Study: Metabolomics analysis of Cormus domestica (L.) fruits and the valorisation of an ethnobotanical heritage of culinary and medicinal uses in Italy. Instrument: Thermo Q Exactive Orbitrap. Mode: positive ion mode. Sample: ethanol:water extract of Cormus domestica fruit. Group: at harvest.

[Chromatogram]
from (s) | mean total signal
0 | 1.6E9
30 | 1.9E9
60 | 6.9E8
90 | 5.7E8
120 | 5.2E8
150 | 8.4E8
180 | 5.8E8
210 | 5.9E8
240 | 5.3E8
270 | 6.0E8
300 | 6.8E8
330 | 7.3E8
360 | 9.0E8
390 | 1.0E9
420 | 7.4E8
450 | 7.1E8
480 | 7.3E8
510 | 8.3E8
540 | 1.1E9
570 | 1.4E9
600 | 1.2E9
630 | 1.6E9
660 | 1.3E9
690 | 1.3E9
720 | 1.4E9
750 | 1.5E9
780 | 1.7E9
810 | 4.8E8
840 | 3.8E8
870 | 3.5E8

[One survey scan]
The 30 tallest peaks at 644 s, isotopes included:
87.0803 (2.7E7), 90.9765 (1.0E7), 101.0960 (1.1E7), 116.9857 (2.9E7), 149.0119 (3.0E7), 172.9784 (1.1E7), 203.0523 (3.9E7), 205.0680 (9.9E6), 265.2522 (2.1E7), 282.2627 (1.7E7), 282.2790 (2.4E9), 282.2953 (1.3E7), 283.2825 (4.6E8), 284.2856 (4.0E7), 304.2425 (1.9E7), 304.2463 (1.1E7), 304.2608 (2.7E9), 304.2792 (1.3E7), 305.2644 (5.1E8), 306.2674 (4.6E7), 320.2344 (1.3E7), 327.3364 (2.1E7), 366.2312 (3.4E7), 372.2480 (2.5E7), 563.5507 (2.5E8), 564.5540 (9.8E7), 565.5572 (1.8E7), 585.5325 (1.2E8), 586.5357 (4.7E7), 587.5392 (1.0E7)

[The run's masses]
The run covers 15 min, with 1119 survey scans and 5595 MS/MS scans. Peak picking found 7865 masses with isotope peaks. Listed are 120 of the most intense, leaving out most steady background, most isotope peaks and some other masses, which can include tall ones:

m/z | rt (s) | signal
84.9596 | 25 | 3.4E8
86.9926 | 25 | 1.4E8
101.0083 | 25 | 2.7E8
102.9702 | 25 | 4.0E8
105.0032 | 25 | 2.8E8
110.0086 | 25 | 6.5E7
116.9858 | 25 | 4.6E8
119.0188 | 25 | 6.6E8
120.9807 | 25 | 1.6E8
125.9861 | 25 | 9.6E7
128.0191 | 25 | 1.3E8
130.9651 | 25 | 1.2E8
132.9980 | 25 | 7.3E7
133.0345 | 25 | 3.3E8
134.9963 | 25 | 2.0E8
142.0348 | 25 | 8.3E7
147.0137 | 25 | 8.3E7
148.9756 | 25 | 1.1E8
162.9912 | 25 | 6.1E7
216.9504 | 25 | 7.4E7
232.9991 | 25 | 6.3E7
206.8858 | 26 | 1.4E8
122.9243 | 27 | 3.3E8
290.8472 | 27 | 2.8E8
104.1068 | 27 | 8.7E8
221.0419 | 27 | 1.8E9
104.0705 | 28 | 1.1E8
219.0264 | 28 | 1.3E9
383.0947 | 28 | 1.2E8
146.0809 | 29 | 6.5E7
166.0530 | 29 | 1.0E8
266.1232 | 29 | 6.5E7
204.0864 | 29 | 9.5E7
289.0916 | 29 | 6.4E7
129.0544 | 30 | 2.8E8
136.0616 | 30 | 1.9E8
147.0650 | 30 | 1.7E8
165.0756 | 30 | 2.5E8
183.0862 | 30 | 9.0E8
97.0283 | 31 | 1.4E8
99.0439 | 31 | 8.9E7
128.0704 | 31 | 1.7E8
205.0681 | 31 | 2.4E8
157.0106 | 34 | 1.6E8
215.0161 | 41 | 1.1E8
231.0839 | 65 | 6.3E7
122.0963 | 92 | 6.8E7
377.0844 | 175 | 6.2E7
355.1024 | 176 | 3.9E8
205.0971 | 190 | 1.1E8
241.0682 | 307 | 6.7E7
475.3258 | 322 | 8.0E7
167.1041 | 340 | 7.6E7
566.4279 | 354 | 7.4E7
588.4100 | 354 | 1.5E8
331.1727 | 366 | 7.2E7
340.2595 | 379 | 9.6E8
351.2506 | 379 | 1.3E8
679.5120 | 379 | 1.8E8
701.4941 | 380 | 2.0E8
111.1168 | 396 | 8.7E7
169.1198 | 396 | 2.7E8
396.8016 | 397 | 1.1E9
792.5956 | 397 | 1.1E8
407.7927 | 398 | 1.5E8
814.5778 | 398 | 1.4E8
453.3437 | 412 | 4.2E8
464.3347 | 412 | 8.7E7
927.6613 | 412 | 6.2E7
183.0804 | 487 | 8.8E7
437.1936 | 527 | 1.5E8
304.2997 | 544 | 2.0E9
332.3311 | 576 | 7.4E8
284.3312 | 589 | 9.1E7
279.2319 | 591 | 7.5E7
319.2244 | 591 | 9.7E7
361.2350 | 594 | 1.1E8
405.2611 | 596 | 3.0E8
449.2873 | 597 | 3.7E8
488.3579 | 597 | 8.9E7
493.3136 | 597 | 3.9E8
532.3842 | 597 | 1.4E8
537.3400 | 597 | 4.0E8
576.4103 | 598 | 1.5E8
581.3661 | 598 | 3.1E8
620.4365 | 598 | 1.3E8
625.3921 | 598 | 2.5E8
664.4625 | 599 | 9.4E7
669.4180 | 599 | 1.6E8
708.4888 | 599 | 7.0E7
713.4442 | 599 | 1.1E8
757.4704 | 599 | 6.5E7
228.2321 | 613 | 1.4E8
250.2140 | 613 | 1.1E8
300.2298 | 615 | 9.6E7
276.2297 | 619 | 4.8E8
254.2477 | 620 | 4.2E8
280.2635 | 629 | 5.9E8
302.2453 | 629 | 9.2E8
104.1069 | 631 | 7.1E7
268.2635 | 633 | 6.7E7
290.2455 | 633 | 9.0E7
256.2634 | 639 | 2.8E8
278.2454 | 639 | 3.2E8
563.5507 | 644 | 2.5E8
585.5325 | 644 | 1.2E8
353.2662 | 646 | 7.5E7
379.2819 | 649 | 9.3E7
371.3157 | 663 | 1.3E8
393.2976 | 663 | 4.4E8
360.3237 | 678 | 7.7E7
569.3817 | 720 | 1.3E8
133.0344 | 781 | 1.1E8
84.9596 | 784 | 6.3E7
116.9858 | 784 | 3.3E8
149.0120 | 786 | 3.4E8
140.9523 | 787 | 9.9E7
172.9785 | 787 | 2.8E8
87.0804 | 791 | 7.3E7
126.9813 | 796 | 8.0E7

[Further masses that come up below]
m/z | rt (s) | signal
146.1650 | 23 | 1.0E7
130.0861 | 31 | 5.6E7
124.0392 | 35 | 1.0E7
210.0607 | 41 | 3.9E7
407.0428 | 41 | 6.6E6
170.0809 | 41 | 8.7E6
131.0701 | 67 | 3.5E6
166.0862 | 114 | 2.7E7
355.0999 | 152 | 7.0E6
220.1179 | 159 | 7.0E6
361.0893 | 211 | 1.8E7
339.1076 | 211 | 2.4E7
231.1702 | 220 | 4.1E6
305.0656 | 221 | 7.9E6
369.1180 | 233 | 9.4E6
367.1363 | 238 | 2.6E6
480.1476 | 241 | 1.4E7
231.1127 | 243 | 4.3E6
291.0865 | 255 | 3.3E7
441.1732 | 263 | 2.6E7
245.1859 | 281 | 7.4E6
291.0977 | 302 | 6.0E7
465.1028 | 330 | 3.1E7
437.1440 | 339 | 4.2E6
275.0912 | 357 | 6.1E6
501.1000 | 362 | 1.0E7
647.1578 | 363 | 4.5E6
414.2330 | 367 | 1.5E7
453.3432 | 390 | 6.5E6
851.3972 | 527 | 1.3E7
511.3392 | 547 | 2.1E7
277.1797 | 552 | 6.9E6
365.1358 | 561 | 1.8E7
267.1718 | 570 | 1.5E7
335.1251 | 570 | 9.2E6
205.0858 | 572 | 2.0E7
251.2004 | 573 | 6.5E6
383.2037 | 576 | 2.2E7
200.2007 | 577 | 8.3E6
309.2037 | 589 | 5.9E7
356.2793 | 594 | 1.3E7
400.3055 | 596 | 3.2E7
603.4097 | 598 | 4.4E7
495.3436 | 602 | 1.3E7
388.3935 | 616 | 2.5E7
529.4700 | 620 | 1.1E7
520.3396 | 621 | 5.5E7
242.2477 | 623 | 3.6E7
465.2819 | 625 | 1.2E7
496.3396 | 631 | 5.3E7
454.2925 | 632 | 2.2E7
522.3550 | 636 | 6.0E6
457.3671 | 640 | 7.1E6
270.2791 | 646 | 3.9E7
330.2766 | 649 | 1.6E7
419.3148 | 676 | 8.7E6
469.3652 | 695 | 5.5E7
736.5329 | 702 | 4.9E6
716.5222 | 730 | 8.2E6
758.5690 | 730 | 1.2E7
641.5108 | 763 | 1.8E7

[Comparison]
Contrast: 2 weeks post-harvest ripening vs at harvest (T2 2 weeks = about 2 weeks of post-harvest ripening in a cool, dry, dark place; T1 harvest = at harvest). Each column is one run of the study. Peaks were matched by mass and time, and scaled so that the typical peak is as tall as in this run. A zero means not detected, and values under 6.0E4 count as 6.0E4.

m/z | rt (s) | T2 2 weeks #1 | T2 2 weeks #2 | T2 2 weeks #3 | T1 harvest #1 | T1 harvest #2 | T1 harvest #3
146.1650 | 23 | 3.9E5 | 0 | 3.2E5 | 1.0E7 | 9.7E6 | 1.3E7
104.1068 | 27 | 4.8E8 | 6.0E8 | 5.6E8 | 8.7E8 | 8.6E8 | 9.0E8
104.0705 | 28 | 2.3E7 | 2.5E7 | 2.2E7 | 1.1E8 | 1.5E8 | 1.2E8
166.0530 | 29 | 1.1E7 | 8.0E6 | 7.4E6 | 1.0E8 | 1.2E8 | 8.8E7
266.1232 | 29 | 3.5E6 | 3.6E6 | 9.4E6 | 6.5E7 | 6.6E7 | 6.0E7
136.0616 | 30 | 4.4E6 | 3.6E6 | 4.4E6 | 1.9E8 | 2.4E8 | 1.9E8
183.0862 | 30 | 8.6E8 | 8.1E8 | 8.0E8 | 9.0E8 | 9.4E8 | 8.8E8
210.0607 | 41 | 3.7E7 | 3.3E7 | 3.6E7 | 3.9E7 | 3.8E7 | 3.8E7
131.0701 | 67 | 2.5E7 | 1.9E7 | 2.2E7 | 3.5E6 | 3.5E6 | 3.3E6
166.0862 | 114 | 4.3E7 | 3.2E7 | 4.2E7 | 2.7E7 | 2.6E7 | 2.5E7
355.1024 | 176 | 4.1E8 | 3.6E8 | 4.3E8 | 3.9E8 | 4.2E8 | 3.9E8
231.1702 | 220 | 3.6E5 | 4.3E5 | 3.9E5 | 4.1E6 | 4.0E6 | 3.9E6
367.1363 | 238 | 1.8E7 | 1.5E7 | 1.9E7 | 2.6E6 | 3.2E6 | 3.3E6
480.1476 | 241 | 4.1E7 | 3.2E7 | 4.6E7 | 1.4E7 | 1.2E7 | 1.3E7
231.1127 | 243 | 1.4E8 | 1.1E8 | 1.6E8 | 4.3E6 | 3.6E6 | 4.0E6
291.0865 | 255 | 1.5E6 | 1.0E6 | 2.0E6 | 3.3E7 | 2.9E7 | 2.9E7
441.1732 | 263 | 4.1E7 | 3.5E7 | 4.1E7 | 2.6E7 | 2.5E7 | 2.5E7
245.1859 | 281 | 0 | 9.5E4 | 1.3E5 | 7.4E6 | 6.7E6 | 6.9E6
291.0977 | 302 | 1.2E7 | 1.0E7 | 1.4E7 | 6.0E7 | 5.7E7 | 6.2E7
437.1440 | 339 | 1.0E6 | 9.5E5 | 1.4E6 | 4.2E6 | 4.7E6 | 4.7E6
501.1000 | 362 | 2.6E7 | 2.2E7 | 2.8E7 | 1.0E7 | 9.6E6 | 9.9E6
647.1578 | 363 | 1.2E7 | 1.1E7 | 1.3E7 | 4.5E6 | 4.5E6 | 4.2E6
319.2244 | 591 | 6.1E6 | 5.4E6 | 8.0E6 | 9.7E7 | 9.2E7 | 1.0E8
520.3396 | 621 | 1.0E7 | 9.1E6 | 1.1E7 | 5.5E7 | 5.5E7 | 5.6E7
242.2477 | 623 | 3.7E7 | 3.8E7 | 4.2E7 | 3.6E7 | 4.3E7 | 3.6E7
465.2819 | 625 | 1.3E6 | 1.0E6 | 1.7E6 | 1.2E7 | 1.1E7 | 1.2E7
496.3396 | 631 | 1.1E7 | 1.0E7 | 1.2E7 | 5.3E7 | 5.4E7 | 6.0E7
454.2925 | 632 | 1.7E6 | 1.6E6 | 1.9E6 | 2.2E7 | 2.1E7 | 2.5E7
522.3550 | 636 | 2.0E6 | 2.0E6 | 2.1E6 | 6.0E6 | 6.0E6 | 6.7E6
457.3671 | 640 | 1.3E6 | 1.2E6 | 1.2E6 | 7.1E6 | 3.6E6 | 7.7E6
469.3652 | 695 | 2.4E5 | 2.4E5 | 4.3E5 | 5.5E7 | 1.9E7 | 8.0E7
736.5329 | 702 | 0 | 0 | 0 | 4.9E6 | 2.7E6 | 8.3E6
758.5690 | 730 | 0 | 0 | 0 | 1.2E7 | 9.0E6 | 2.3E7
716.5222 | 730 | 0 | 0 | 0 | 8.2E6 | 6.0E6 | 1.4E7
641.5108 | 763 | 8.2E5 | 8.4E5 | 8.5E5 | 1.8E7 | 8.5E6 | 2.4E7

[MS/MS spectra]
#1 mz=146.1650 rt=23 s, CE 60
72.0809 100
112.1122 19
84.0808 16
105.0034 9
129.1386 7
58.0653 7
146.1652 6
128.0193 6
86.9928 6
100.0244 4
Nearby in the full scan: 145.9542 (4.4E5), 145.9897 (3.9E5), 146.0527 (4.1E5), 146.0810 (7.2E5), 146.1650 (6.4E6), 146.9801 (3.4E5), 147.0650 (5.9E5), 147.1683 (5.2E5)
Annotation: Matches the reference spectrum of spermidine. Formula C7H19N3, ion [M+H]+, structure NCCCCNCCCN. Belongs to Organonitrogen compounds.
Fragment ions:
- 58.0653 C3H8N+ (C4H12N2 lost)
- 72.0809 C4H10N+ (*CCCCN)
- 129.1386 C7H17N2+ (NH3 lost)
- 146.1652 C7H20N3+ precursor

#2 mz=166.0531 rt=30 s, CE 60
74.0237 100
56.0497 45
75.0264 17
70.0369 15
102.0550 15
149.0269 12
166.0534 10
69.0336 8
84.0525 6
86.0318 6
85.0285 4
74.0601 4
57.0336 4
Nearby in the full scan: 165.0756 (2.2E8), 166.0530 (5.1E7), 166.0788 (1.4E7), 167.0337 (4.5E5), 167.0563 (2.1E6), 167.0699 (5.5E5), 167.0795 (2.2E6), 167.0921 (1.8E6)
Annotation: Tentative: Methionine sulfoxide (C5H11NO3S, [M+H]+), C[S+]([O-])CCC(N)C(=O)O, or a close isomer. Compound class: Organic acids and derivatives / Carboxylic acids and derivatives.
Fragment ions:
- 56.0497 C3H6N+ (C2H6O3S lost)
- 57.0336 C3H5O+ (C2H7NO2S lost)
- 74.0237 C2H4NO2+ (C3H8OS lost)
- 74.0601 C3H8NO+ (C2H4O2S lost)
- 85.0285 C4H5O2+
- 102.0550 C4H8NO2+ (CH4OS lost)
- 149.0269 C5H9O3S+ (NH3 lost)
- 166.0534 C5H12NO3S+ precursor

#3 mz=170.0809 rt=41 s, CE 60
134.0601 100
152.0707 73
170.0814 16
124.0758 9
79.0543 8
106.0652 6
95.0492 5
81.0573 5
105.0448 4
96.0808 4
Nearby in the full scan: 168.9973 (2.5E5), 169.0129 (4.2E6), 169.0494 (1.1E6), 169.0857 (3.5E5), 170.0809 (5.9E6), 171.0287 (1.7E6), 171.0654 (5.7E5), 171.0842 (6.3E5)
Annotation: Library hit: pyridoxine; C8H11NO3; [M+H]+; Cc1ncc(CO)c(CO)c1O. Compound class: Organoheterocyclic compounds / Pyridines and derivatives.
Fragment ions:
- 79.0543 C6H7+ (C2H5NO3 lost)
- 96.0808 C6H10N+ (C2H2O3 lost)
- 106.0652 C7H8N+ (CH2O2 + H2O lost)
- 124.0758 C7H10NO+ (CH2O2 lost)
- 134.0601 C8H8NO+ (2 H2O lost)
- 152.0707 C8H10NO2+ (H2O lost)
- 170.0814 C8H12NO3+ precursor

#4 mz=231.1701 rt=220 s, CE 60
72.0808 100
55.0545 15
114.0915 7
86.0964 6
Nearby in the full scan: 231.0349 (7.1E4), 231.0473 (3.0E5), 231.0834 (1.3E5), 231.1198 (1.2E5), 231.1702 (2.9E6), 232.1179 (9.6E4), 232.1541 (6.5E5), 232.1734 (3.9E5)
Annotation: Tentatively Valylleucine, CC(C)CC(NC(=O)C(N)C(C)C)C(=O)O or a related isomer (C11H22N2O3, [M+H]+). (p = 0.59). Class: Carboxylic acids and derivatives.
Fragment ions:
- 55.0545 C4H7+ (C7H16N2O3 lost)
- 72.0808 C4H10N+ (C7H13NO3 lost)
- 86.0964 C5H12N+ (C6H11NO3 lost)
- 114.0915 C6H12NO+ (C5H11NO2 lost)

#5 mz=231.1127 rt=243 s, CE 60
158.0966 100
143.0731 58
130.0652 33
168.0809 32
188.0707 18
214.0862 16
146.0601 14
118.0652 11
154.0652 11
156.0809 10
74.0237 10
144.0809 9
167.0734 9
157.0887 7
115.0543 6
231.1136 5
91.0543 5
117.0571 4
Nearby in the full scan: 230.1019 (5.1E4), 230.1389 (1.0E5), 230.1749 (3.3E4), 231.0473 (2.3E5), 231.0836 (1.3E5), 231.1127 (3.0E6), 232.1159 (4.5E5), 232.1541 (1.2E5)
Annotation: [M+H]+ of Tetrahydroharman-3-carboxylic acid (C13H14N2O2); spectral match. CC1NC(C(=O)O)Cc2c1[nH]c1ccccc21. (Alkaloids and derivatives > Harmala alkaloids).
Fragment ions:
- 74.0237 C2H4NO2+ (C11H11N lost)
- 115.0543 C9H7+ (C4H8N2O2 lost)
- 118.0652 C8H8N+ (C5H7NO2 lost)
- 130.0652 C9H8N+ indolylmethyl (quinolinium)
- 143.0731 C10H9N+•
- 144.0809 C10H10N+ (C3H5NO2 lost)
- 146.0601 C9H8NO+ (C4H7NO lost)
- 154.0652 C11H8N+ (C2H7NO2 lost)
- 156.0809 C11H10N+ (C2H5NO2 lost)
- 158.0966 C11H12N+ (C2H3NO2 lost)
- 168.0809 C12H10N+ (CH5NO2 lost)
- 188.0707 C11H10NO2+ (C2H5N lost)
- 214.0862 C13H12NO2+ (NH3 lost)
- 231.1136 C13H15N2O2+ precursor

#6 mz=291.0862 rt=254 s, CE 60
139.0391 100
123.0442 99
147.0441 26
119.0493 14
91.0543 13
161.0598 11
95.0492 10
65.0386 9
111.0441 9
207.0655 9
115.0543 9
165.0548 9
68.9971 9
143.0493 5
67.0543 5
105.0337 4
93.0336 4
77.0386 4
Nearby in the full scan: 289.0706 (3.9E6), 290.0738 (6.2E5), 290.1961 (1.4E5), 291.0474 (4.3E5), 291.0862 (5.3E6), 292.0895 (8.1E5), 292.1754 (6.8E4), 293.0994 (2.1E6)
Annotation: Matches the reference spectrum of epicatechin. Formula C15H14O6, ion [M+H]+, structure C1c2c(O)cc(O)cc2OC(c2ccc(O)c(O)c2)C1O. Alternative with the same formula: 3`,4,4`,5,7-Pentahydroxyflavan (Oc1cc(O)c2c(c1)OC(c1ccc(O)c(O)c1)CC2O). Belongs to Flavonoids.
Fragment ions:
- 65.0386 C5H5+
- 67.0543 C5H7+
- 68.9971 C3HO2+
- 77.0386 C6H5+
- 91.0543 C7H7+
- 93.0336 C6H5O+ (C9H10O5 lost)
- 95.0492 C6H7O+ (C9H8O5 lost)
- 105.0337 C7H5O+ (C8H10O5 lost)
- 111.0441 C6H7O2+ (C9H8O4 lost)
- 115.0543 C9H7+ (C6H8O6 lost)
- 119.0493 C8H7O+ (C7H8O5 lost)
- 123.0442 C7H7O2+ (C8H8O4 lost)
- 139.0391 C7H7O3+ (C8H8O3 lost)
- 143.0493 C10H7O+ (C5H8O5 lost)
- 147.0441 C9H7O2+ (C6H8O4 lost)
- 161.0598 C10H9O2+ (C5H6O4 lost)
- 165.0548 C9H9O3+ (C6H6O3 lost)

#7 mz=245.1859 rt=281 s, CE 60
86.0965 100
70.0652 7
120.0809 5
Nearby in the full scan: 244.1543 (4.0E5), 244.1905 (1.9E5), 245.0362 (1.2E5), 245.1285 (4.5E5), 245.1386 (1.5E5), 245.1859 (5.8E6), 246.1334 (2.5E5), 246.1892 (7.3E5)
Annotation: Tentatively H-Leu-Ile-OH, CCC(C)C(NC(=O)C(N)CC(C)C)C(=O)O or a related isomer (C12H24N2O3, [M+H]+). (p = 0.57). Class: Carboxylic acids and derivatives.
Fragment ions:
- 70.0652 C4H8N+ (C8H17NO3 lost)
- 86.0965 C5H12N+ (C7H13NO3 lost)
- 120.0809 C8H10N+

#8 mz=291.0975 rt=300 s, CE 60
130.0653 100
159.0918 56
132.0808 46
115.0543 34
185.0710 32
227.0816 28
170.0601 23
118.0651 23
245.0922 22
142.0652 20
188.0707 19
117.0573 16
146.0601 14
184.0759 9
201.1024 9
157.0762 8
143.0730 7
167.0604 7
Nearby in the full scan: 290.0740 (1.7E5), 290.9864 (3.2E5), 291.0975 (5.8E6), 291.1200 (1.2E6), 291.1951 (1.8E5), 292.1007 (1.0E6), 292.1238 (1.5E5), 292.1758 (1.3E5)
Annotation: Likely Malonyltryptophan, O=C(O)CC(=O)NC(Cc1c[nH]c2ccccc12)C(=O)O or a close isomer (C14H14N2O5, [M+H]+). (p = 0.74). Class: Carboxylic acids and derivatives.
Structure candidates for C14H14N2O5 [M+H]+, most likely first:
- 0.24 Malonyltryptophan, O=C(O)CC(=O)NC(Cc1c[nH]c2ccccc12)C(=O)O
- 0.76 something else
Fragment ions:
- 115.0543 C9H7+ (C5H8N2O5 lost)
- 117.0573 C8H7N+•
- 118.0651 C8H8N+ (C6H7NO5 lost)
- 130.0653 C9H8N+ (C5H7NO5 lost)
- 132.0808 C9H10N+ (C5H5NO5 lost)
- 142.0652 C10H8N+ (C4H7NO5 lost)
- 146.0601 C9H8NO+ (C5H7NO4 lost)
- 157.0762 C10H9N2+ (C4H6O5 lost)
- 159.0918 C10H11N2+ (C4H4O5 lost)
- 167.0604 C11H7N2+ (C3H8O5 lost)
- 170.0601 C11H8NO+ (C3H7NO4 lost)
- 184.0759 C12H10NO+ (C2H5NO4 lost)
- 185.0710 C11H9N2O+ (C3H6O4 lost)
- 188.0707 C11H10NO2+ (C3H5NO3 lost)
- 201.1024 C12H13N2O+ (C2H2O4 lost)
- 227.0816 C13H11N2O2+ (CH2O2 + H2O lost)
- 245.0922 C13H13N2O3+ (CH2O2 lost)

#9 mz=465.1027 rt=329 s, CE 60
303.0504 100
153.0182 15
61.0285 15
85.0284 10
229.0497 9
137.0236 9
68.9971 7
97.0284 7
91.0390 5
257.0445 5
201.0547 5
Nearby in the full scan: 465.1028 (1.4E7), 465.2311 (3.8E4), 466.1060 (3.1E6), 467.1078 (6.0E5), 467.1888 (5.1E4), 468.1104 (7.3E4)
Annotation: Level 2: Hyperoside | C21H20O12 | [M+H]+ | O=c1c(OC2OC(CO)C(O)C(O)C2O)c(-c2ccc(O)c(O)c2)oc2cc(O)cc(O)c12 Regioisomers cannot be ruled out by MS2. Belongs to Phenylpropanoids and polyketides > Flavonoids.
Fragment ions:
- 61.0285 C2H5O2+
- 68.9971 C3HO2+
- 85.0284 C4H5O2+
- 91.0390 C3H7O3+
- 97.0284 C5H5O2+
- 137.0236 C7H5O3+
- 153.0182 C7H5O4+
- 201.0547 C12H9O3+
- 229.0497 C13H9O4+
- 257.0445 C14H9O5+
- 303.0504 C15H11O7+ (C6H10O5 lost)

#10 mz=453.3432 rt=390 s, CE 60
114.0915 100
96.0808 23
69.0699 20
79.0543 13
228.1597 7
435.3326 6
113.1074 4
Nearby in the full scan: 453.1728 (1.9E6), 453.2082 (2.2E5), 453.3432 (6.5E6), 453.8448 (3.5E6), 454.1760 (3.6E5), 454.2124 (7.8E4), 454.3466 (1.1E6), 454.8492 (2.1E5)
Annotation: Tentatively O=C1CCCCCNC(=O)CCCCCNC(=O)CCCCCNC(=O)CCCCCN1 or a related isomer (C24H44N4O4, [M+H]+). (p = 0.52). Class: Lactams.
Structure candidates for C24H44N4O4 [M+H]+, most likely first:
- 0.44 O=C1CCCCCNC(=O)CCCCCNC(=O)CCCCCNC(=O)CCCCCN1
- 0.56 something else
Fragment ions:
- 69.0699 C5H9+
- 79.0543 C6H7+
- 96.0808 C6H10N+
- 113.1074 C6H13N2+
- 114.0915 C6H12NO+
- 228.1597 C12H22NO3+
- 435.3326 C24H43N4O3+ (H2O lost)

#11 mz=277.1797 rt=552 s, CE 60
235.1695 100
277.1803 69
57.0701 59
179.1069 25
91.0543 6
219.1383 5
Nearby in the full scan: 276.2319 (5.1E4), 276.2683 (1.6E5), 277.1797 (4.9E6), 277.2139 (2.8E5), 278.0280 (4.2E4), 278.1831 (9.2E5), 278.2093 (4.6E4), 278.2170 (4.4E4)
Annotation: Tentatively (2,6-ditert-butyl-4-formylphenyl) acetate, CC(=O)Oc1c(C(C)(C)C)cc(C=O)cc1C(C)(C)C or a related isomer (C17H24O3, [M+H]+). (p = 0.50).
Structure candidates for C17H24O3 [M+H]+, most likely first:
- 0.38 (2,6-ditert-butyl-4-formylphenyl) acetate, CC(=O)Oc1c(C(C)(C)C)cc(C=O)cc1C(C)(C)C
- 0.05 (2,4-ditert-butyl-6-formylphenyl) acetate, CC(=O)Oc1c(C=O)cc(C(C)(C)C)cc1C(C)(C)C
- 0.03 (3,6-ditert-butyl-2-formylphenyl) acetate, CC(=O)Oc1c(C(C)(C)C)ccc(C(C)(C)C)c1C=O
- 0.03 CC(=O)OC=C1C=C(C(C)(C)C)C(=O)C(C(C)(C)C)=C1
- 0.51 something else
Fragment ions:
- 57.0701 C4H9+
- 91.0543 C7H7+ (C10H18O3 lost)
- 179.1069 C11H15O2+ (C6H10O lost)
- 219.1383 C14H19O2+ (C3H6O lost)
- 235.1695 C15H23O2+ (C2H2O lost)
- 277.1803 C17H25O3+ precursor

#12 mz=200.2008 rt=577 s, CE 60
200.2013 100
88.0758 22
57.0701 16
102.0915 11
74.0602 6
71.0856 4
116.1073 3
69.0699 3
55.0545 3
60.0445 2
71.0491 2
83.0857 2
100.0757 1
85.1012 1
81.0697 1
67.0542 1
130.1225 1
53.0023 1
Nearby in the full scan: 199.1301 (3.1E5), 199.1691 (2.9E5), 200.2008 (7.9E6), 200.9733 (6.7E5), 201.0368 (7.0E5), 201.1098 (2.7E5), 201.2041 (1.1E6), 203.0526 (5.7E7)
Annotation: Likely Dodecanamide, CCCCCCCCCCCC(N)=O or a close isomer (C12H25NO, [M+H]+). (p = 0.76). Class: Fatty Acyls.
Fragment ions:
- 55.0545 C4H7+ (C8H19NO lost)
- 57.0701 C4H9+ (C8H17NO lost)
- 60.0445 C2H6NO+ (C10H20 lost)
- 67.0542 C5H7+
- 69.0699 C5H9+ (C7H17NO lost)
- 71.0491 C4H7O+ (C8H19N lost)
- 71.0856 C5H11+ (C7H15NO lost)
- 74.0602 C3H8NO+ (C9H18 lost)
- 81.0697 C6H9+
- 83.0857 C6H11+ (C6H15NO lost)
- 85.1012 C6H13+ (C6H13NO lost)
- 88.0758 C4H10NO+ (C8H16 lost)
- 100.0757 C5H10NO+ (C7H16 lost)
- 102.0915 C5H12NO+ (C7H14 lost)
- 116.1073 C6H14NO+ (C6H12 lost)
- 130.1225 C7H16NO+ (C5H10 lost)
- 200.2013 C12H26NO+ precursor

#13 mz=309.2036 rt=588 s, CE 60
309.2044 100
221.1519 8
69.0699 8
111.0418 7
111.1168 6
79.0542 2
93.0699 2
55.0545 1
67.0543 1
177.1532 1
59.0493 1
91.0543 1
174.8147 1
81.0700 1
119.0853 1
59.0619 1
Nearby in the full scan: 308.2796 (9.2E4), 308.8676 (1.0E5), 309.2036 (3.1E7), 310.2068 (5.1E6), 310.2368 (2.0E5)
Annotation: Likely 2,2,4-Trimethyl-1,3-pentadienol diisobutyrate, CC(C)C(=O)OCC(C)(C)C(OC(=O)C(C)C)C(C)C (C16H30O4, [M+Na]+). (p = 0.71). Class: Carboxylic acids and derivatives.
Structure candidates for C16H30O4 [M+Na]+, most likely first:
- 0.71 2,2,4-Trimethyl-1,3-pentadienol diisobutyrate, CC(C)C(=O)OCC(C)(C)C(OC(=O)C(C)C)C(C)C
- 0.04 (3-butanoyloxy-2,2,4-trimethylpentyl) butanoate, CCCC(=O)OCC(C)(C)C(OC(=O)CCC)C(C)C
- 0.25 something else
Fragment ions:
- 55.0545 C4H7+
- 59.0493 C3H7O+
- 67.0543 C5H7+
- 69.0699 C5H9+
- 79.0542 C6H7+
- 81.0700 C6H9+
- 91.0543 C7H7+
- 93.0699 C7H9+
- 111.0418 C4H8NaO2+ (C12H22O2 lost)
- 111.1168 C8H15+ (C8H15NaO4 lost)
- 119.0853 C9H11+
- 221.1519 C12H22NaO2+ (C4H8O2 lost)
- 309.2044 C16H30NaO4+ precursor

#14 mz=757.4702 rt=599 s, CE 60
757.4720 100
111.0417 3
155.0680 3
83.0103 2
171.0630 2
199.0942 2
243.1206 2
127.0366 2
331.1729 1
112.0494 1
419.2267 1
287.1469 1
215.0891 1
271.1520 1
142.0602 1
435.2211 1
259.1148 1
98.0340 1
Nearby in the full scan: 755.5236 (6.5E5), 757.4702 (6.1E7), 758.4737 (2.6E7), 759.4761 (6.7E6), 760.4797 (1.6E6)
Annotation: Tentatively CC(C)(C)CC(C)(C)c1ccc(OCCOCCOCCOCCOCCOCCOCCOCCOCCOCCOCCOCCO)cc1 or a related isomer (C38H70O13, [M+Na]+). (p = 0.51).
Structure candidates for C38H70O13 [M+Na]+, most likely first:
- 0.32 CC(C)(C)CC(C)(C)c1ccc(OCCOCCOCCOCCOCCOCCOCCOCCOCCOCCOCCOCCO)cc1
- 0.18 CCCCCCCCc1ccc(OCCOCCOCCOCCOCCOCCOCCOCCOCCOCCOCCOCCO)cc1
- 0.04 CC(C)(C)CC(C)(C)C(O)(COCCOCCOCCOCCOCCOCCOCCOCCOCCOCCOCCO)c1ccccc1
- 0.46 something else
Fragment ions:
- 83.0103 C2H4NaO2+
- 111.0417 C4H8NaO2+
- 127.0366 C4H8NaO3+
- 155.0680 C6H12NaO3+
- 171.0630 C6H12NaO4+
- 199.0942 C8H16NaO4+
- 215.0891 C8H16NaO5+
- 243.1206 C10H20NaO5+
- 259.1148 C10H20NaO6+
- 271.1520 C12H24NaO5+
- 287.1469 C12H24NaO6+
- 331.1729 C14H28NaO7+
- 419.2267 C18H36NaO9+
- 435.2211 C18H36NaO10+
- 757.4720 C38H70NaO13+ precursor

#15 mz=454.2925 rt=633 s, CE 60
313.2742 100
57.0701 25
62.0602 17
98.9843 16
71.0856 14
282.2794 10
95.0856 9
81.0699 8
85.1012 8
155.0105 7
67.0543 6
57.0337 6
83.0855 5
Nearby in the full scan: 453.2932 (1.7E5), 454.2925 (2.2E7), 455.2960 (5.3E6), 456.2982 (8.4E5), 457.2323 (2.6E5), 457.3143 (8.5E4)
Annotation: Fragments are those of a lysophosphatidylethanolamine. Mass fits LPE 16:0, C21H44NO7P, as [M+H]+.
Fragment ions:
- 57.0337 C3H5O+
- 57.0701 C4H9+
- 62.0602 C2H8NO+
- 67.0543 C5H7+
- 71.0856 C5H11+
- 81.0699 C6H9+
- 83.0855 C6H11+
- 85.1012 C6H13+
- 95.0856 C7H11+
- 98.9843 H4O4P+
- 155.0105 C3H8O5P+
- 282.2794 C18H36NO+ (C3H9O6P lost)
- 313.2742 C19H37O3+ (C2H8NO4P lost)

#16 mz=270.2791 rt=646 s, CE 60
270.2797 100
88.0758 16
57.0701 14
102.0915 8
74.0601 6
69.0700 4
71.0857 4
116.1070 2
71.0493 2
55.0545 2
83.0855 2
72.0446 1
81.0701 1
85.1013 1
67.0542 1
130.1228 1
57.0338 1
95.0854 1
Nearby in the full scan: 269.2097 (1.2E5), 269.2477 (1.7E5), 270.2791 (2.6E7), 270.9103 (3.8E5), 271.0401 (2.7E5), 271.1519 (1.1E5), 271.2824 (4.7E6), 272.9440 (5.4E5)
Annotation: Tentatively Heptadecanamide, CCCCCCCCCCCCCCCCC(N)=O or a related isomer (C17H35NO, [M+H]+). (p = 0.58). Class: Fatty Acyls.
Fragment ions:
- 55.0545 C4H7+
- 57.0338 C3H5O+
- 57.0701 C4H9+
- 67.0542 C5H7+
- 69.0700 C5H9+
- 71.0493 C4H7O+ (C13H29N lost)
- 71.0857 C5H11+ (C12H25NO lost)
- 72.0446 C3H6NO+ (C14H30 lost)
- 74.0601 C3H8NO+ (C14H28 lost)
- 81.0701 C6H9+
- 83.0855 C6H11+ (C11H25NO lost)
- 85.1013 C6H13+ (C11H23NO lost)
- 88.0758 C4H10NO+ (C13H26 lost)
- 95.0854 C7H11+
- 102.0915 C5H12NO+ (C12H24 lost)
- 116.1070 C6H14NO+ (C11H22 lost)
- 130.1228 C7H16NO+ (C10H20 lost)
- 270.2797 C17H36NO+ precursor

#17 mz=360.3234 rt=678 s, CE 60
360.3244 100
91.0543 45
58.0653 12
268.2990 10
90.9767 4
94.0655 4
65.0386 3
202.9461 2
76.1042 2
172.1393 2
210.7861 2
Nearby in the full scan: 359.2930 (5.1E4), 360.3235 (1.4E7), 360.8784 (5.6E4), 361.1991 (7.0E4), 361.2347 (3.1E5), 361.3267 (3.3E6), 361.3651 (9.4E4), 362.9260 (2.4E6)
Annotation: Tentatively the lipid FA 22:1 amide (C22H43NO, [M+Na]+). Another ion of the same compound would help confirm this. (p = 0.91).
Fragment ions:
- 58.0653 C3H8N+
- 65.0386 C5H5+
- 91.0543 C7H7+
- 94.0655 C6H8N+
- 360.3244 C22H43NNaO+ precursor

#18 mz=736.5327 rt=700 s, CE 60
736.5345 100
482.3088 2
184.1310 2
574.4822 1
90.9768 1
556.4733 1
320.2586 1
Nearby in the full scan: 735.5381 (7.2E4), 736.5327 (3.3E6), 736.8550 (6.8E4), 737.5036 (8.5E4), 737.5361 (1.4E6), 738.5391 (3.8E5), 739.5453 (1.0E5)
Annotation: Tentatively the lipid HexCer 34:2;O3 (C40H75NO9, [M+Na]+). (p = 0.58).
Fragment ions:
- 184.1310 C8H19NNaO2+
- 320.2586 C20H34NO2+
- 482.3088 C24H45NNaO7+
- 574.4822 C34H65NNaO4+ (C6H10O5 lost)
- 736.5345 C40H75NNaO9+ precursor

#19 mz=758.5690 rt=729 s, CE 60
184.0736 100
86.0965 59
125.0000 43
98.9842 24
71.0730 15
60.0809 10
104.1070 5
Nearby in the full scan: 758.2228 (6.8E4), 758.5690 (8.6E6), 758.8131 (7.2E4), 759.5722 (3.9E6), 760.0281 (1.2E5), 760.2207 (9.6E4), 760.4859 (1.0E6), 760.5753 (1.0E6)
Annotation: Fragments are those of a phosphatidylcholine. Mass fits PC 34:2, C42H80NO8P, as [M+H]+.
Fragment ions:
- 60.0809 C3H10N+
- 86.0965 C5H12N+
- 98.9842 H4O4P+
- 104.1070 C5H14NO+
- 125.0000 C2H6O4P+
- 184.0736 C5H15NO4P+

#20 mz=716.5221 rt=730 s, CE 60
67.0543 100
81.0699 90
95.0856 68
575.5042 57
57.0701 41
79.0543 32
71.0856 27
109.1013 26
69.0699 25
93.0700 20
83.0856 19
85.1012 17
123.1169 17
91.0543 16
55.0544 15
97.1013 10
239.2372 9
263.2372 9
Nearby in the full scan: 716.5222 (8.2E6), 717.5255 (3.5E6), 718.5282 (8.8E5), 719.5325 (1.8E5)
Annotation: phosphatidylethanolamine; PE 34:2; C39H74NO8P; [M+H]+.
Fragment ions:
- 55.0544 C4H7+
- 57.0701 C4H9+
- 67.0543 C5H7+
- 69.0699 C5H9+
- 71.0856 C5H11+
- 79.0543 C6H7+
- 81.0699 C6H9+
- 83.0856 C6H11+
- 85.1012 C6H13+
- 91.0543 C7H7+
- 93.0700 C7H9+
- 95.0856 C7H11+
- 97.1013 C7H13+
- 109.1013 C8H13+
- 123.1169 C9H15+
- 239.2372 C16H31O+
- 263.2372 C18H31O+
- 575.5042 C37H67O4+ (C2H8NO4P lost)

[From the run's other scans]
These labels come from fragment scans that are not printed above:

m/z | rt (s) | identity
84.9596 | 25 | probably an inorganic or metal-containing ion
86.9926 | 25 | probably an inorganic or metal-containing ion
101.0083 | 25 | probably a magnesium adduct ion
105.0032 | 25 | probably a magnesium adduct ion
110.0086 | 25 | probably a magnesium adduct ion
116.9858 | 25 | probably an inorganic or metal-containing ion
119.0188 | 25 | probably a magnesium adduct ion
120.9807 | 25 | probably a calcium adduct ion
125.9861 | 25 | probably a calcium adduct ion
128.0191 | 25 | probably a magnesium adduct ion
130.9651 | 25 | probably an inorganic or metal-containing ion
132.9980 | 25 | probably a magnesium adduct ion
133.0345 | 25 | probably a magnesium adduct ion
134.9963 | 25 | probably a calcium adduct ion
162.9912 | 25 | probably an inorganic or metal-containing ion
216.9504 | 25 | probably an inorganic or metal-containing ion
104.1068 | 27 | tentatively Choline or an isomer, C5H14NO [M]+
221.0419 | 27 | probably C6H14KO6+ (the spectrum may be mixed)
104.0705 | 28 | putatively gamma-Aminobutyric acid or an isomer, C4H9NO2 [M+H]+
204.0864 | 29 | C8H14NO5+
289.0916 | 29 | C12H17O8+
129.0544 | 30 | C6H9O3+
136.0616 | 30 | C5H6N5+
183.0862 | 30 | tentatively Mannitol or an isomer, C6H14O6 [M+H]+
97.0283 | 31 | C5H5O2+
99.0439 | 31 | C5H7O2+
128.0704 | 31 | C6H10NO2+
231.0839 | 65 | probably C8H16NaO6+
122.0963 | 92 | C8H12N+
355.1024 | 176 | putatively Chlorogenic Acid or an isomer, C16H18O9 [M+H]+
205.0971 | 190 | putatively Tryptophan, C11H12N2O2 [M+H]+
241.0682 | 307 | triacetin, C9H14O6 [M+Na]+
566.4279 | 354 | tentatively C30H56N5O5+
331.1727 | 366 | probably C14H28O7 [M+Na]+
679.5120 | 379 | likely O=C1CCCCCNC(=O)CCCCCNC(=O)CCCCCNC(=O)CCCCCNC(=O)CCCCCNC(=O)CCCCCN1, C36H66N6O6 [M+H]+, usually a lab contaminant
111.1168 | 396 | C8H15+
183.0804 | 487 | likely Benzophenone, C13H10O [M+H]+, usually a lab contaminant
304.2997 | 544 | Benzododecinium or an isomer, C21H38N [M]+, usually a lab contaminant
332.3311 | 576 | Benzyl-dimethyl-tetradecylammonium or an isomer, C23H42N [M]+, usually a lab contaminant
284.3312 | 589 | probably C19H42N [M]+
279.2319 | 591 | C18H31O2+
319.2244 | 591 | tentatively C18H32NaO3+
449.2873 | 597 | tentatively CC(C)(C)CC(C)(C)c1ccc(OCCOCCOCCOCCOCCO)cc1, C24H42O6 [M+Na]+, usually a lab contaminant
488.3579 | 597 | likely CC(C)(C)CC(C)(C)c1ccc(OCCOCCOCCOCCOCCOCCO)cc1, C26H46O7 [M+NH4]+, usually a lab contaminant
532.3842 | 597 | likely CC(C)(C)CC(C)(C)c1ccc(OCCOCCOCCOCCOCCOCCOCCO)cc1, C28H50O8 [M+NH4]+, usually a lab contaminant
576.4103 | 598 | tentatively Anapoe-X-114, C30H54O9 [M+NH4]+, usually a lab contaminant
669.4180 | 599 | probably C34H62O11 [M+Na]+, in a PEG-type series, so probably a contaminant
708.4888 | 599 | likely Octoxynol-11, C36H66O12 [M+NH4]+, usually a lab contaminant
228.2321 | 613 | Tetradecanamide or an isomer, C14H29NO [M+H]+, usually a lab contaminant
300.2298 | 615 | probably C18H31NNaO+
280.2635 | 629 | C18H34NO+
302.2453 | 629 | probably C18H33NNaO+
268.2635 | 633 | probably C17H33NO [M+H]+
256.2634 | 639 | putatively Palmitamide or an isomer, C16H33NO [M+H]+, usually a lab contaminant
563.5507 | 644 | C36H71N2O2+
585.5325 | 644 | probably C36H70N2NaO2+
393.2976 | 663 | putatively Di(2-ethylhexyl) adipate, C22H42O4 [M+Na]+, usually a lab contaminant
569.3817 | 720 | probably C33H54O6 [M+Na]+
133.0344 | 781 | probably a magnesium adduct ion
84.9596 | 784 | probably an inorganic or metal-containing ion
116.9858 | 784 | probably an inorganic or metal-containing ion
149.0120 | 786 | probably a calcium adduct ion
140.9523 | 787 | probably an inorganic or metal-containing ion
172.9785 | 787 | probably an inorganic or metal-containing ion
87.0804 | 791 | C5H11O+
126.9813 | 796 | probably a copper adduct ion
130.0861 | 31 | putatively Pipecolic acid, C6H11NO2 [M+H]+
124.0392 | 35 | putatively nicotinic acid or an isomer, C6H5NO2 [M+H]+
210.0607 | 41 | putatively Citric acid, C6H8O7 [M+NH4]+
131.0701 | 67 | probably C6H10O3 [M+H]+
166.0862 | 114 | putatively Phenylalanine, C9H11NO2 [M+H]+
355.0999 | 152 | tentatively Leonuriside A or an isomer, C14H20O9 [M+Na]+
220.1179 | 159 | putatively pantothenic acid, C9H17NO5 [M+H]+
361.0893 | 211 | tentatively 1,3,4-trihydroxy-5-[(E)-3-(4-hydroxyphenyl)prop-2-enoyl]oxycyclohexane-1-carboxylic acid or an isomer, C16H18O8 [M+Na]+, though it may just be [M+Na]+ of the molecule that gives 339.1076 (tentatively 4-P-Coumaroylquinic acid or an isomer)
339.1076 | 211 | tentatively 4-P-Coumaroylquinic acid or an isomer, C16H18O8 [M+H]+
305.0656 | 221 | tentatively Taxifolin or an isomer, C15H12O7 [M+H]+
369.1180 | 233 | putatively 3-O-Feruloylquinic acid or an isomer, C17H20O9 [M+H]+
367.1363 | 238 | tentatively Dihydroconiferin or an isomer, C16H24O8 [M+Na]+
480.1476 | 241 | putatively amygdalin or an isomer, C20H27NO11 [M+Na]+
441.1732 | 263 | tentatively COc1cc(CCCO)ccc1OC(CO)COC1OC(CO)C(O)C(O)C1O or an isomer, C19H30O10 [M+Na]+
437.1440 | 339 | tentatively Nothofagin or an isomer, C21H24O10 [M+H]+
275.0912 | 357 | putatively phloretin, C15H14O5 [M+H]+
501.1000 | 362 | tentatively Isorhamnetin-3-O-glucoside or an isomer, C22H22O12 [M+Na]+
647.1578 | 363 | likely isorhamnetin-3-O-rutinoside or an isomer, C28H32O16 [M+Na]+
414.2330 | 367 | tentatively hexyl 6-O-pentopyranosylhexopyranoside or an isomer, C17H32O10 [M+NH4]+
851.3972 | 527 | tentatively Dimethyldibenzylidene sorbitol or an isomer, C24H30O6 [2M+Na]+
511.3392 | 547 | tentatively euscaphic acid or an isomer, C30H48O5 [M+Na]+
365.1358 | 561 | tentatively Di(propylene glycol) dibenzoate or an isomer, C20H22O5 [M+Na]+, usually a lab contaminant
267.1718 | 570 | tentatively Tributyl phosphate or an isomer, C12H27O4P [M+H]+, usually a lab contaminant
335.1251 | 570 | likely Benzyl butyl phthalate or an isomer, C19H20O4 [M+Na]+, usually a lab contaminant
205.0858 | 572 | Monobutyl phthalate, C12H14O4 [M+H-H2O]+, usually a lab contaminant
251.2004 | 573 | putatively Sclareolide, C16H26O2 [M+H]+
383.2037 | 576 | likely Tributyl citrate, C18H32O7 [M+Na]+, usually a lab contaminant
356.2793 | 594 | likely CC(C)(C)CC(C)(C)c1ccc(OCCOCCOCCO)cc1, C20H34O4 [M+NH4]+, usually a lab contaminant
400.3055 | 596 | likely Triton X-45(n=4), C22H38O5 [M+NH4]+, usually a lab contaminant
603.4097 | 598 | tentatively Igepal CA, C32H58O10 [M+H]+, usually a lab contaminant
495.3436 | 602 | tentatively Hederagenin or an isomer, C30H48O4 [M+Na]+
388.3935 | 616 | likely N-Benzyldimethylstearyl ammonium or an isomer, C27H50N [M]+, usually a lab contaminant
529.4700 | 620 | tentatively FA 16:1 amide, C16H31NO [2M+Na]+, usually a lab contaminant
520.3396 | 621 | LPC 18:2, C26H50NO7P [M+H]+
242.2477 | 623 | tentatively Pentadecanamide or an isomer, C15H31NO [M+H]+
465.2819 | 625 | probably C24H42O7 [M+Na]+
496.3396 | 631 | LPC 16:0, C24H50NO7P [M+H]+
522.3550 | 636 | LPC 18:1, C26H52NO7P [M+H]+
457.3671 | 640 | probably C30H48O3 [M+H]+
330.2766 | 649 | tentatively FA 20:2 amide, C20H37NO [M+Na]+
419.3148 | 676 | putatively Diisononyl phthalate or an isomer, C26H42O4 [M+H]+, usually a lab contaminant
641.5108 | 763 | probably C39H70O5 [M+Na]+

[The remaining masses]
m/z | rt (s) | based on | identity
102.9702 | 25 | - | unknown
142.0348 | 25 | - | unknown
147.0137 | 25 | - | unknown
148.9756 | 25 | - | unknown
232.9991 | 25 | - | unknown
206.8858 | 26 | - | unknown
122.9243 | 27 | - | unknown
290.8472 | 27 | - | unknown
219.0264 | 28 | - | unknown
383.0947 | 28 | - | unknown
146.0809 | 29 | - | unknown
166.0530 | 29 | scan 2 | tentatively Methionine sulfoxide or an isomer, C5H11NO3S [M+H]+
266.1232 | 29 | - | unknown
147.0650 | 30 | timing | probably [M+H-2H2O]+ of the molecule that gives 183.0862 (tentatively Mannitol or an isomer)
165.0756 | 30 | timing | probably [M+H-H2O]+ of the molecule that gives 183.0862 (tentatively Mannitol or an isomer)
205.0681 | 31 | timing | probably [M+Na]+ of the molecule that gives 183.0862 (tentatively Mannitol or an isomer)
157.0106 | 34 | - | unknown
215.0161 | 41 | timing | probably [M+Na]+ of the molecule that gives 210.0607 (putatively Citric acid)
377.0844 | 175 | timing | probably [M+Na]+ of the molecule that gives 355.1024 (putatively Chlorogenic Acid or an isomer)
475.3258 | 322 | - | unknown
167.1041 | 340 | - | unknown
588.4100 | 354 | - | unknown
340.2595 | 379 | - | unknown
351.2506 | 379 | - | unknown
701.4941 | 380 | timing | probably [M+Na]+ of the molecule that gives 679.5120 (C36H66N6O6), usually a lab contaminant
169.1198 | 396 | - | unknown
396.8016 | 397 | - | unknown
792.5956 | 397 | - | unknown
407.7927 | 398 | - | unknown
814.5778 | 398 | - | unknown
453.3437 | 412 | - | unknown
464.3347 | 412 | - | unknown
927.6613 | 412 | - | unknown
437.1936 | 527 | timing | probably [M+Na]+ of the molecule that gives 851.3972 (tentatively Dimethyldibenzylidene sorbitol or an isomer)
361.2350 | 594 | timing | probably [M+Na]+ of the molecule that gives 356.2793 (likely CC(C)(C)CC(C)(C)c1ccc(OCCOCCOCCO)cc1), usually a lab contaminant
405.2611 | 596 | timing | probably [M+Na]+ of the molecule that gives 400.3055 (likely Triton X-45(n=4)), usually a lab contaminant
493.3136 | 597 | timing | probably [M+Na]+ of the molecule that gives 488.3579 (C26H46O7), usually a lab contaminant
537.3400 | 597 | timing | probably [M+Na]+ of the molecule that gives 532.3842 (C28H50O8), usually a lab contaminant
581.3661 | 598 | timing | probably [M+Na]+ of the molecule that gives 576.4103 (tentatively Anapoe-X-114), usually a lab contaminant
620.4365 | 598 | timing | probably [M+NH4]+ of the molecule that gives 603.4097 (tentatively Igepal CA), usually a lab contaminant
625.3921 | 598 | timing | probably [M+Na]+ of the molecule that gives 603.4097 (tentatively Igepal CA), usually a lab contaminant
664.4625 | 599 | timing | probably [M+NH4]+ of the molecule that gives 669.4180 (C34H62O11), in a PEG-type series, so probably a contaminant
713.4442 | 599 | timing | probably [M+Na]+ of the molecule that gives 708.4888 (likely Octoxynol-11), usually a lab contaminant
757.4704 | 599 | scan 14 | tentatively CC(C)(C)CC(C)(C)c1ccc(OCCOCCOCCOCCOCCOCCOCCOCCOCCOCCOCCOCCO)cc1 or an isomer, C38H70O13 [M+Na]+, usually a lab contaminant
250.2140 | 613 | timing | probably [M+Na]+ of the molecule that gives 228.2321 (Tetradecanamide or an isomer), usually a lab contaminant
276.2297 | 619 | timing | probably [M+Na]+ of the molecule that gives 529.4700 (tentatively FA 16:1 amide), usually a lab contaminant
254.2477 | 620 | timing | probably [M+H]+ of the molecule that gives 529.4700 (tentatively FA 16:1 amide), usually a lab contaminant
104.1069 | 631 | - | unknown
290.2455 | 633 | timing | probably [M+Na]+ of the molecule that gives 268.2635 (C17H33NO)
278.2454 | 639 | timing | probably [M+Na]+ of the molecule that gives 256.2634 (putatively Palmitamide or an isomer), usually a lab contaminant
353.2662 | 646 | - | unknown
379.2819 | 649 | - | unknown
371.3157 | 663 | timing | probably [M+H]+ of the molecule that gives 393.2976 (putatively Di(2-ethylhexyl) adipate), usually a lab contaminant
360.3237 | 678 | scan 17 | tentatively FA 22:1 amide, C22H43NO [M+Na]+, usually a lab contaminant
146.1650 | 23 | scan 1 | putatively spermidine, C7H19N3 [M+H]+
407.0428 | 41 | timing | probably [2M+Na]+ of the molecule that gives 210.0607 (putatively Citric acid)
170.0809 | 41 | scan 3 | putatively pyridoxine, C8H11NO3 [M+H]+
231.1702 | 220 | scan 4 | tentatively Valylleucine or an isomer, C11H22N2O3 [M+H]+
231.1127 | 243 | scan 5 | putatively Tetrahydroharman-3-carboxylic acid, C13H14N2O2 [M+H]+
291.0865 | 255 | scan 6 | putatively epicatechin or an isomer, C15H14O6 [M+H]+
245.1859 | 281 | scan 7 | tentatively H-Leu-Ile-OH or an isomer, C12H24N2O3 [M+H]+
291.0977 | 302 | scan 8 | likely Malonyltryptophan or an isomer, C14H14N2O5 [M+H]+
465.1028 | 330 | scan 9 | putatively Hyperoside or an isomer, C21H20O12 [M+H]+
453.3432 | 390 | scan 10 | tentatively O=C1CCCCCNC(=O)CCCCCNC(=O)CCCCCNC(=O)CCCCCN1 or an isomer, C24H44N4O4 [M+H]+, usually a lab contaminant
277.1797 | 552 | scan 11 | tentatively (2,6-ditert-butyl-4-formylphenyl) acetate or an isomer, C17H24O3 [M+H]+, usually a lab contaminant
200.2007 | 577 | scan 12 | likely Dodecanamide or an isomer, C12H25NO [M+H]+, usually a lab contaminant
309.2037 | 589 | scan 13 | likely 2,2,4-Trimethyl-1,3-pentadienol diisobutyrate, C16H30O4 [M+Na]+, usually a lab contaminant
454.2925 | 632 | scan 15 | LPE 16:0, C21H44NO7P [M+H]+
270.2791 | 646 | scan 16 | tentatively Heptadecanamide or an isomer, C17H35NO [M+H]+, usually a lab contaminant
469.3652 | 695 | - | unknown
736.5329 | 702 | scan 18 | tentatively HexCer 34:2;O3, C40H75NO9 [M+Na]+
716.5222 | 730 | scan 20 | PE 34:2, C39H74NO8P [M+H]+
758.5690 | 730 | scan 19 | PC 34:2, C42H80NO8P [M+H]+

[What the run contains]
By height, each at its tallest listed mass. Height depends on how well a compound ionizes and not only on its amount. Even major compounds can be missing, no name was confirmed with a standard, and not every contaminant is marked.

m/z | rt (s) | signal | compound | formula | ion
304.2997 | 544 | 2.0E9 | Benzododecinium or an isomer, usually a lab contaminant | C21H38N | [M]+
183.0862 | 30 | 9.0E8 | tentatively Mannitol or an isomer | C6H14O6 | [M+H]+
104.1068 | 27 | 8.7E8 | tentatively Choline or an isomer | C5H14NO | [M]+
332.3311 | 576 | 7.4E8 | Benzyl-dimethyl-tetradecylammonium or an isomer, usually a lab contaminant | C23H42N | [M]+
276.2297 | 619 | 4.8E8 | tentatively FA 16:1 amide, usually a lab contaminant | C16H31NO | probably [M+Na]+
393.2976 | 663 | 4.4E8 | putatively Di(2-ethylhexyl) adipate, usually a lab contaminant | C22H42O4 | [M+Na]+
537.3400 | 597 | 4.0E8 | likely CC(C)(C)CC(C)(C)c1ccc(OCCOCCOCCOCCOCCOCCOCCO)cc1, usually a lab contaminant | C28H50O8 | probably [M+Na]+
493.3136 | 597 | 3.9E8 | likely CC(C)(C)CC(C)(C)c1ccc(OCCOCCOCCOCCOCCOCCO)cc1, usually a lab contaminant | C26H46O7 | probably [M+Na]+
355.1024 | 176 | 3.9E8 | putatively Chlorogenic Acid or an isomer | C16H18O9 | [M+H]+
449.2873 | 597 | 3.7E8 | tentatively CC(C)(C)CC(C)(C)c1ccc(OCCOCCOCCOCCOCCO)cc1, usually a lab contaminant | C24H42O6 | [M+Na]+
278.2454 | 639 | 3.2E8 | putatively Palmitamide or an isomer, usually a lab contaminant | C16H33NO | probably [M+Na]+
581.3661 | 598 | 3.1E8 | tentatively Anapoe-X-114, usually a lab contaminant | C30H54O9 | probably [M+Na]+
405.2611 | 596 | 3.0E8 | likely Triton X-45(n=4), usually a lab contaminant | C22H38O5 | probably [M+Na]+
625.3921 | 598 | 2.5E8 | tentatively Igepal CA, usually a lab contaminant | C32H58O10 | probably [M+Na]+
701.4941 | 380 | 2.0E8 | likely O=C1CCCCCNC(=O)CCCCCNC(=O)CCCCCNC(=O)CCCCCNC(=O)CCCCCNC(=O)CCCCCN1, usually a lab contaminant | C36H66N6O6 | probably [M+Na]+
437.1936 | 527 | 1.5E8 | tentatively Dimethyldibenzylidene sorbitol or an isomer | C24H30O6 | probably [M+Na]+
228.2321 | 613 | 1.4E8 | Tetradecanamide or an isomer, usually a lab contaminant | C14H29NO | [M+H]+
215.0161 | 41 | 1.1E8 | putatively Citric acid | C6H8O7 | probably [M+Na]+
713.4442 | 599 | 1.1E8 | likely Octoxynol-11, usually a lab contaminant | C36H66O12 | probably [M+Na]+
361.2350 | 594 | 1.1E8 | likely CC(C)(C)CC(C)(C)c1ccc(OCCOCCOCCO)cc1, usually a lab contaminant | C20H34O4 | probably [M+Na]+
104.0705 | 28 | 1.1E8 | putatively gamma-Aminobutyric acid or an isomer | C4H9NO2 | [M+H]+
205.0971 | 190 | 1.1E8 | putatively Tryptophan | C11H12N2O2 | [M+H]+
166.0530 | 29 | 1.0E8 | tentatively Methionine sulfoxide or an isomer | C5H11NO3S | [M+H]+
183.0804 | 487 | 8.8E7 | likely Benzophenone, usually a lab contaminant | C13H10O | [M+H]+
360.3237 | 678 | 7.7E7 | tentatively FA 22:1 amide, usually a lab contaminant | C22H43NO | [M+Na]+
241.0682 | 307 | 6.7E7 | triacetin | C9H14O6 | [M+Na]+
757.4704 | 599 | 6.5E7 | tentatively CC(C)(C)CC(C)(C)c1ccc(OCCOCCOCCOCCOCCOCCOCCOCCOCCOCCOCCOCCO)cc1 or an isomer, usually a lab contaminant | C38H70O13 | [M+Na]+
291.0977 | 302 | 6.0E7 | likely Malonyltryptophan or an isomer | C14H14N2O5 | [M+H]+
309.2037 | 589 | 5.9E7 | likely 2,2,4-Trimethyl-1,3-pentadienol diisobutyrate, usually a lab contaminant | C16H30O4 | [M+Na]+
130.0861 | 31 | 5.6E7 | putatively Pipecolic acid | C6H11NO2 | [M+H]+
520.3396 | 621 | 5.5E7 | LPC 18:2 | C26H50NO7P | [M+H]+
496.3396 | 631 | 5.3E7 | LPC 16:0 | C24H50NO7P | [M+H]+
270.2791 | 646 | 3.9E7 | tentatively Heptadecanamide or an isomer, usually a lab contaminant | C17H35NO | [M+H]+
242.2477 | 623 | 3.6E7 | tentatively Pentadecanamide or an isomer | C15H31NO | [M+H]+
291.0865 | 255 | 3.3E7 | putatively epicatechin or an isomer | C15H14O6 | [M+H]+
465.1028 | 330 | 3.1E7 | putatively Hyperoside or an isomer | C21H20O12 | [M+H]+
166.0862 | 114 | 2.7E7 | putatively Phenylalanine | C9H11NO2 | [M+H]+
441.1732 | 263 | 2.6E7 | tentatively COc1cc(CCCO)ccc1OC(CO)COC1OC(CO)C(O)C(O)C1O or an isomer | C19H30O10 | [M+Na]+
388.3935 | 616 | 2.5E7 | likely N-Benzyldimethylstearyl ammonium or an isomer, usually a lab contaminant | C27H50N | [M]+
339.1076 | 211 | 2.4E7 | tentatively 4-P-Coumaroylquinic acid or an isomer | C16H18O8 | [M+H]+
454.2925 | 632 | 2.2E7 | LPE 16:0 | C21H44NO7P | [M+H]+
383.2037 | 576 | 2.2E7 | likely Tributyl citrate, usually a lab contaminant | C18H32O7 | [M+Na]+
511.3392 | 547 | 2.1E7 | tentatively euscaphic acid or an isomer | C30H48O5 | [M+Na]+
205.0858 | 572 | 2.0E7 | Monobutyl phthalate, usually a lab contaminant | C12H14O4 | [M+H-H2O]+
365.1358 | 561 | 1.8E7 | tentatively Di(propylene glycol) dibenzoate or an isomer, usually a lab contaminant | C20H22O5 | [M+Na]+
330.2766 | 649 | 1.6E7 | tentatively FA 20:2 amide | C20H37NO | [M+Na]+
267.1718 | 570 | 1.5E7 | tentatively Tributyl phosphate or an isomer, usually a lab contaminant | C12H27O4P | [M+H]+
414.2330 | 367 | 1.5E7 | tentatively hexyl 6-O-pentopyranosylhexopyranoside or an isomer | C17H32O10 | [M+NH4]+
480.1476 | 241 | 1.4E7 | putatively amygdalin or an isomer | C20H27NO11 | [M+Na]+
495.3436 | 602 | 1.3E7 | tentatively Hederagenin or an isomer | C30H48O4 | [M+Na]+
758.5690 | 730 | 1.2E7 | PC 34:2 | C42H80NO8P | [M+H]+
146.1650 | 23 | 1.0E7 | putatively spermidine | C7H19N3 | [M+H]+
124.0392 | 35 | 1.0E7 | putatively nicotinic acid or an isomer | C6H5NO2 | [M+H]+
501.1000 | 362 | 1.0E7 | tentatively Isorhamnetin-3-O-glucoside or an isomer | C22H22O12 | [M+Na]+
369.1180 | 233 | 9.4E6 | putatively 3-O-Feruloylquinic acid or an isomer | C17H20O9 | [M+H]+
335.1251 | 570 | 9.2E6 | likely Benzyl butyl phthalate or an isomer, usually a lab contaminant | C19H20O4 | [M+Na]+
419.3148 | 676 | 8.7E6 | putatively Diisononyl phthalate or an isomer, usually a lab contaminant | C26H42O4 | [M+H]+
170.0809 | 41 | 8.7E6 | putatively pyridoxine | C8H11NO3 | [M+H]+
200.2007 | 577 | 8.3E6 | likely Dodecanamide or an isomer, usually a lab contaminant | C12H25NO | [M+H]+
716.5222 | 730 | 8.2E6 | PE 34:2 | C39H74NO8P | [M+H]+
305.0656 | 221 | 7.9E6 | tentatively Taxifolin or an isomer | C15H12O7 | [M+H]+
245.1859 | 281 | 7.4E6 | tentatively H-Leu-Ile-OH or an isomer | C12H24N2O3 | [M+H]+
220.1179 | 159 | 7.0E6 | putatively pantothenic acid | C9H17NO5 | [M+H]+
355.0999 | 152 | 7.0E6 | tentatively Leonuriside A or an isomer | C14H20O9 | [M+Na]+
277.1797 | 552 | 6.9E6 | tentatively (2,6-ditert-butyl-4-formylphenyl) acetate or an isomer, usually a lab contaminant | C17H24O3 | [M+H]+
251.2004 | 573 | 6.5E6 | putatively Sclareolide | C16H26O2 | [M+H]+
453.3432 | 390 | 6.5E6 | tentatively O=C1CCCCCNC(=O)CCCCCNC(=O)CCCCCNC(=O)CCCCCN1 or an isomer, usually a lab contaminant | C24H44N4O4 | [M+H]+
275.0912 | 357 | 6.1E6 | putatively phloretin | C15H14O5 | [M+H]+

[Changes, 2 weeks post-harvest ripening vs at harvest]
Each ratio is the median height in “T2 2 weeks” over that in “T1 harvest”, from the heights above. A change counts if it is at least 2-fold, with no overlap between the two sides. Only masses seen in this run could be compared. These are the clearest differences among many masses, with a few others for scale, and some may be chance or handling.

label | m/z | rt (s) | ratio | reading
putatively Tetrahydroharman-3-carboxylic acid, C13H14N2O2 [M+H]+ | 231.1127 | 243 | 35 | more in T2 2 weeks
probably C6H10O3 [M+H]+ | 131.0701 | 67 | 6.3 | more in T2 2 weeks
tentatively Dihydroconiferin or an isomer, C16H24O8 [M+Na]+ | 367.1363 | 238 | 5.6 | more in T2 2 weeks
putatively amygdalin or an isomer, C20H27NO11 [M+Na]+ | 480.1476 | 241 | 3.2 | more in T2 2 weeks
likely isorhamnetin-3-O-rutinoside or an isomer, C28H32O16 [M+Na]+ | 647.1578 | 363 | 2.7 | more in T2 2 weeks
tentatively Isorhamnetin-3-O-glucoside or an isomer, C22H22O12 [M+Na]+ | 501.1000 | 362 | 2.6 | more in T2 2 weeks
tentatively COc1cc(CCCO)ccc1OC(CO)COC1OC(CO)C(O)C(O)C1O or an isomer, C19H30O10 [M+Na]+ | 441.1732 | 263 | 1.6 | not clearly different
putatively Phenylalanine, C9H11NO2 [M+H]+ | 166.0862 | 114 | 1.6 | not clearly different
tentatively Pentadecanamide or an isomer, C15H31NO [M+H]+ | 242.2477 | 623 | 1.1 | not clearly different
putatively Chlorogenic Acid or an isomer, C16H18O9 [M+H]+ | 355.1024 | 176 | 1.1 | not clearly different
putatively Citric acid, C6H8O7 [M+NH4]+ | 210.0607 | 41 | 0.95 | not clearly different
tentatively Mannitol or an isomer, C6H14O6 [M+H]+ | 183.0862 | 30 | 0.9 | not clearly different
tentatively Choline or an isomer, C5H14NO [M]+ | 104.1068 | 27 | 0.64 | not clearly different
LPC 18:1, C26H52NO7P [M+H]+ | 522.3550 | 636 | 0.33 | less in T2 2 weeks
tentatively Nothofagin or an isomer, C21H24O10 [M+H]+ | 437.1440 | 339 | 0.21 | less in T2 2 weeks
LPC 16:0, C24H50NO7P [M+H]+ | 496.3396 | 631 | 0.2 | less in T2 2 weeks
likely Malonyltryptophan or an isomer, C14H14N2O5 [M+H]+ | 291.0977 | 302 | 0.2 | less in T2 2 weeks
putatively gamma-Aminobutyric acid or an isomer, C4H9NO2 [M+H]+ | 104.0705 | 28 | 0.19 | less in T2 2 weeks
LPC 18:2, C26H50NO7P [M+H]+ | 520.3396 | 621 | 0.18 | less in T2 2 weeks
probably C30H48O3 [M+H]+ | 457.3671 | 640 | 0.17 | less in T2 2 weeks
probably C24H42O7 [M+Na]+ | 465.2819 | 625 | 0.11 | less in T2 2 weeks
tentatively Valylleucine or an isomer, C11H22N2O3 [M+H]+ | 231.1702 | 220 | 0.098 | less in T2 2 weeks
tentatively Methionine sulfoxide or an isomer, C5H11NO3S [M+H]+ | 166.0530 | 29 | 0.08 | less in T2 2 weeks
LPE 16:0, C21H44NO7P [M+H]+ | 454.2925 | 632 | 0.077 | less in T2 2 weeks
tentatively C18H32NaO3+ | 319.2244 | 591 | 0.063 | less in T2 2 weeks
unknown | 266.1232 | 29 | 0.055 | less in T2 2 weeks
putatively epicatechin or an isomer, C15H14O6 [M+H]+ | 291.0865 | 255 | 0.052 | less in T2 2 weeks
probably C39H70O5 [M+Na]+ | 641.5108 | 763 | 0.047 | less in T2 2 weeks
putatively spermidine, C7H19N3 [M+H]+ | 146.1650 | 23 | 0.032 | less in T2 2 weeks
C5H6N5+ | 136.0616 | 30 | 0.023 | less in T2 2 weeks
tentatively H-Leu-Ile-OH or an isomer, C12H24N2O3 [M+H]+ | 245.1859 | 281 | 0.014 | less in T2 2 weeks
tentatively HexCer 34:2;O3, C40H75NO9 [M+Na]+ | 736.5329 | 702 | under 0.012 | less in T2 2 weeks, where it was not detected
PE 34:2, C39H74NO8P [M+H]+ | 716.5222 | 730 | under 0.0073 | less in T2 2 weeks, where it was not detected
PC 34:2, C42H80NO8P [M+H]+ | 758.5690 | 730 | under 0.005 | less in T2 2 weeks, where it was not detected
unknown | 469.3652 | 695 | 0.0044 | less in T2 2 weeks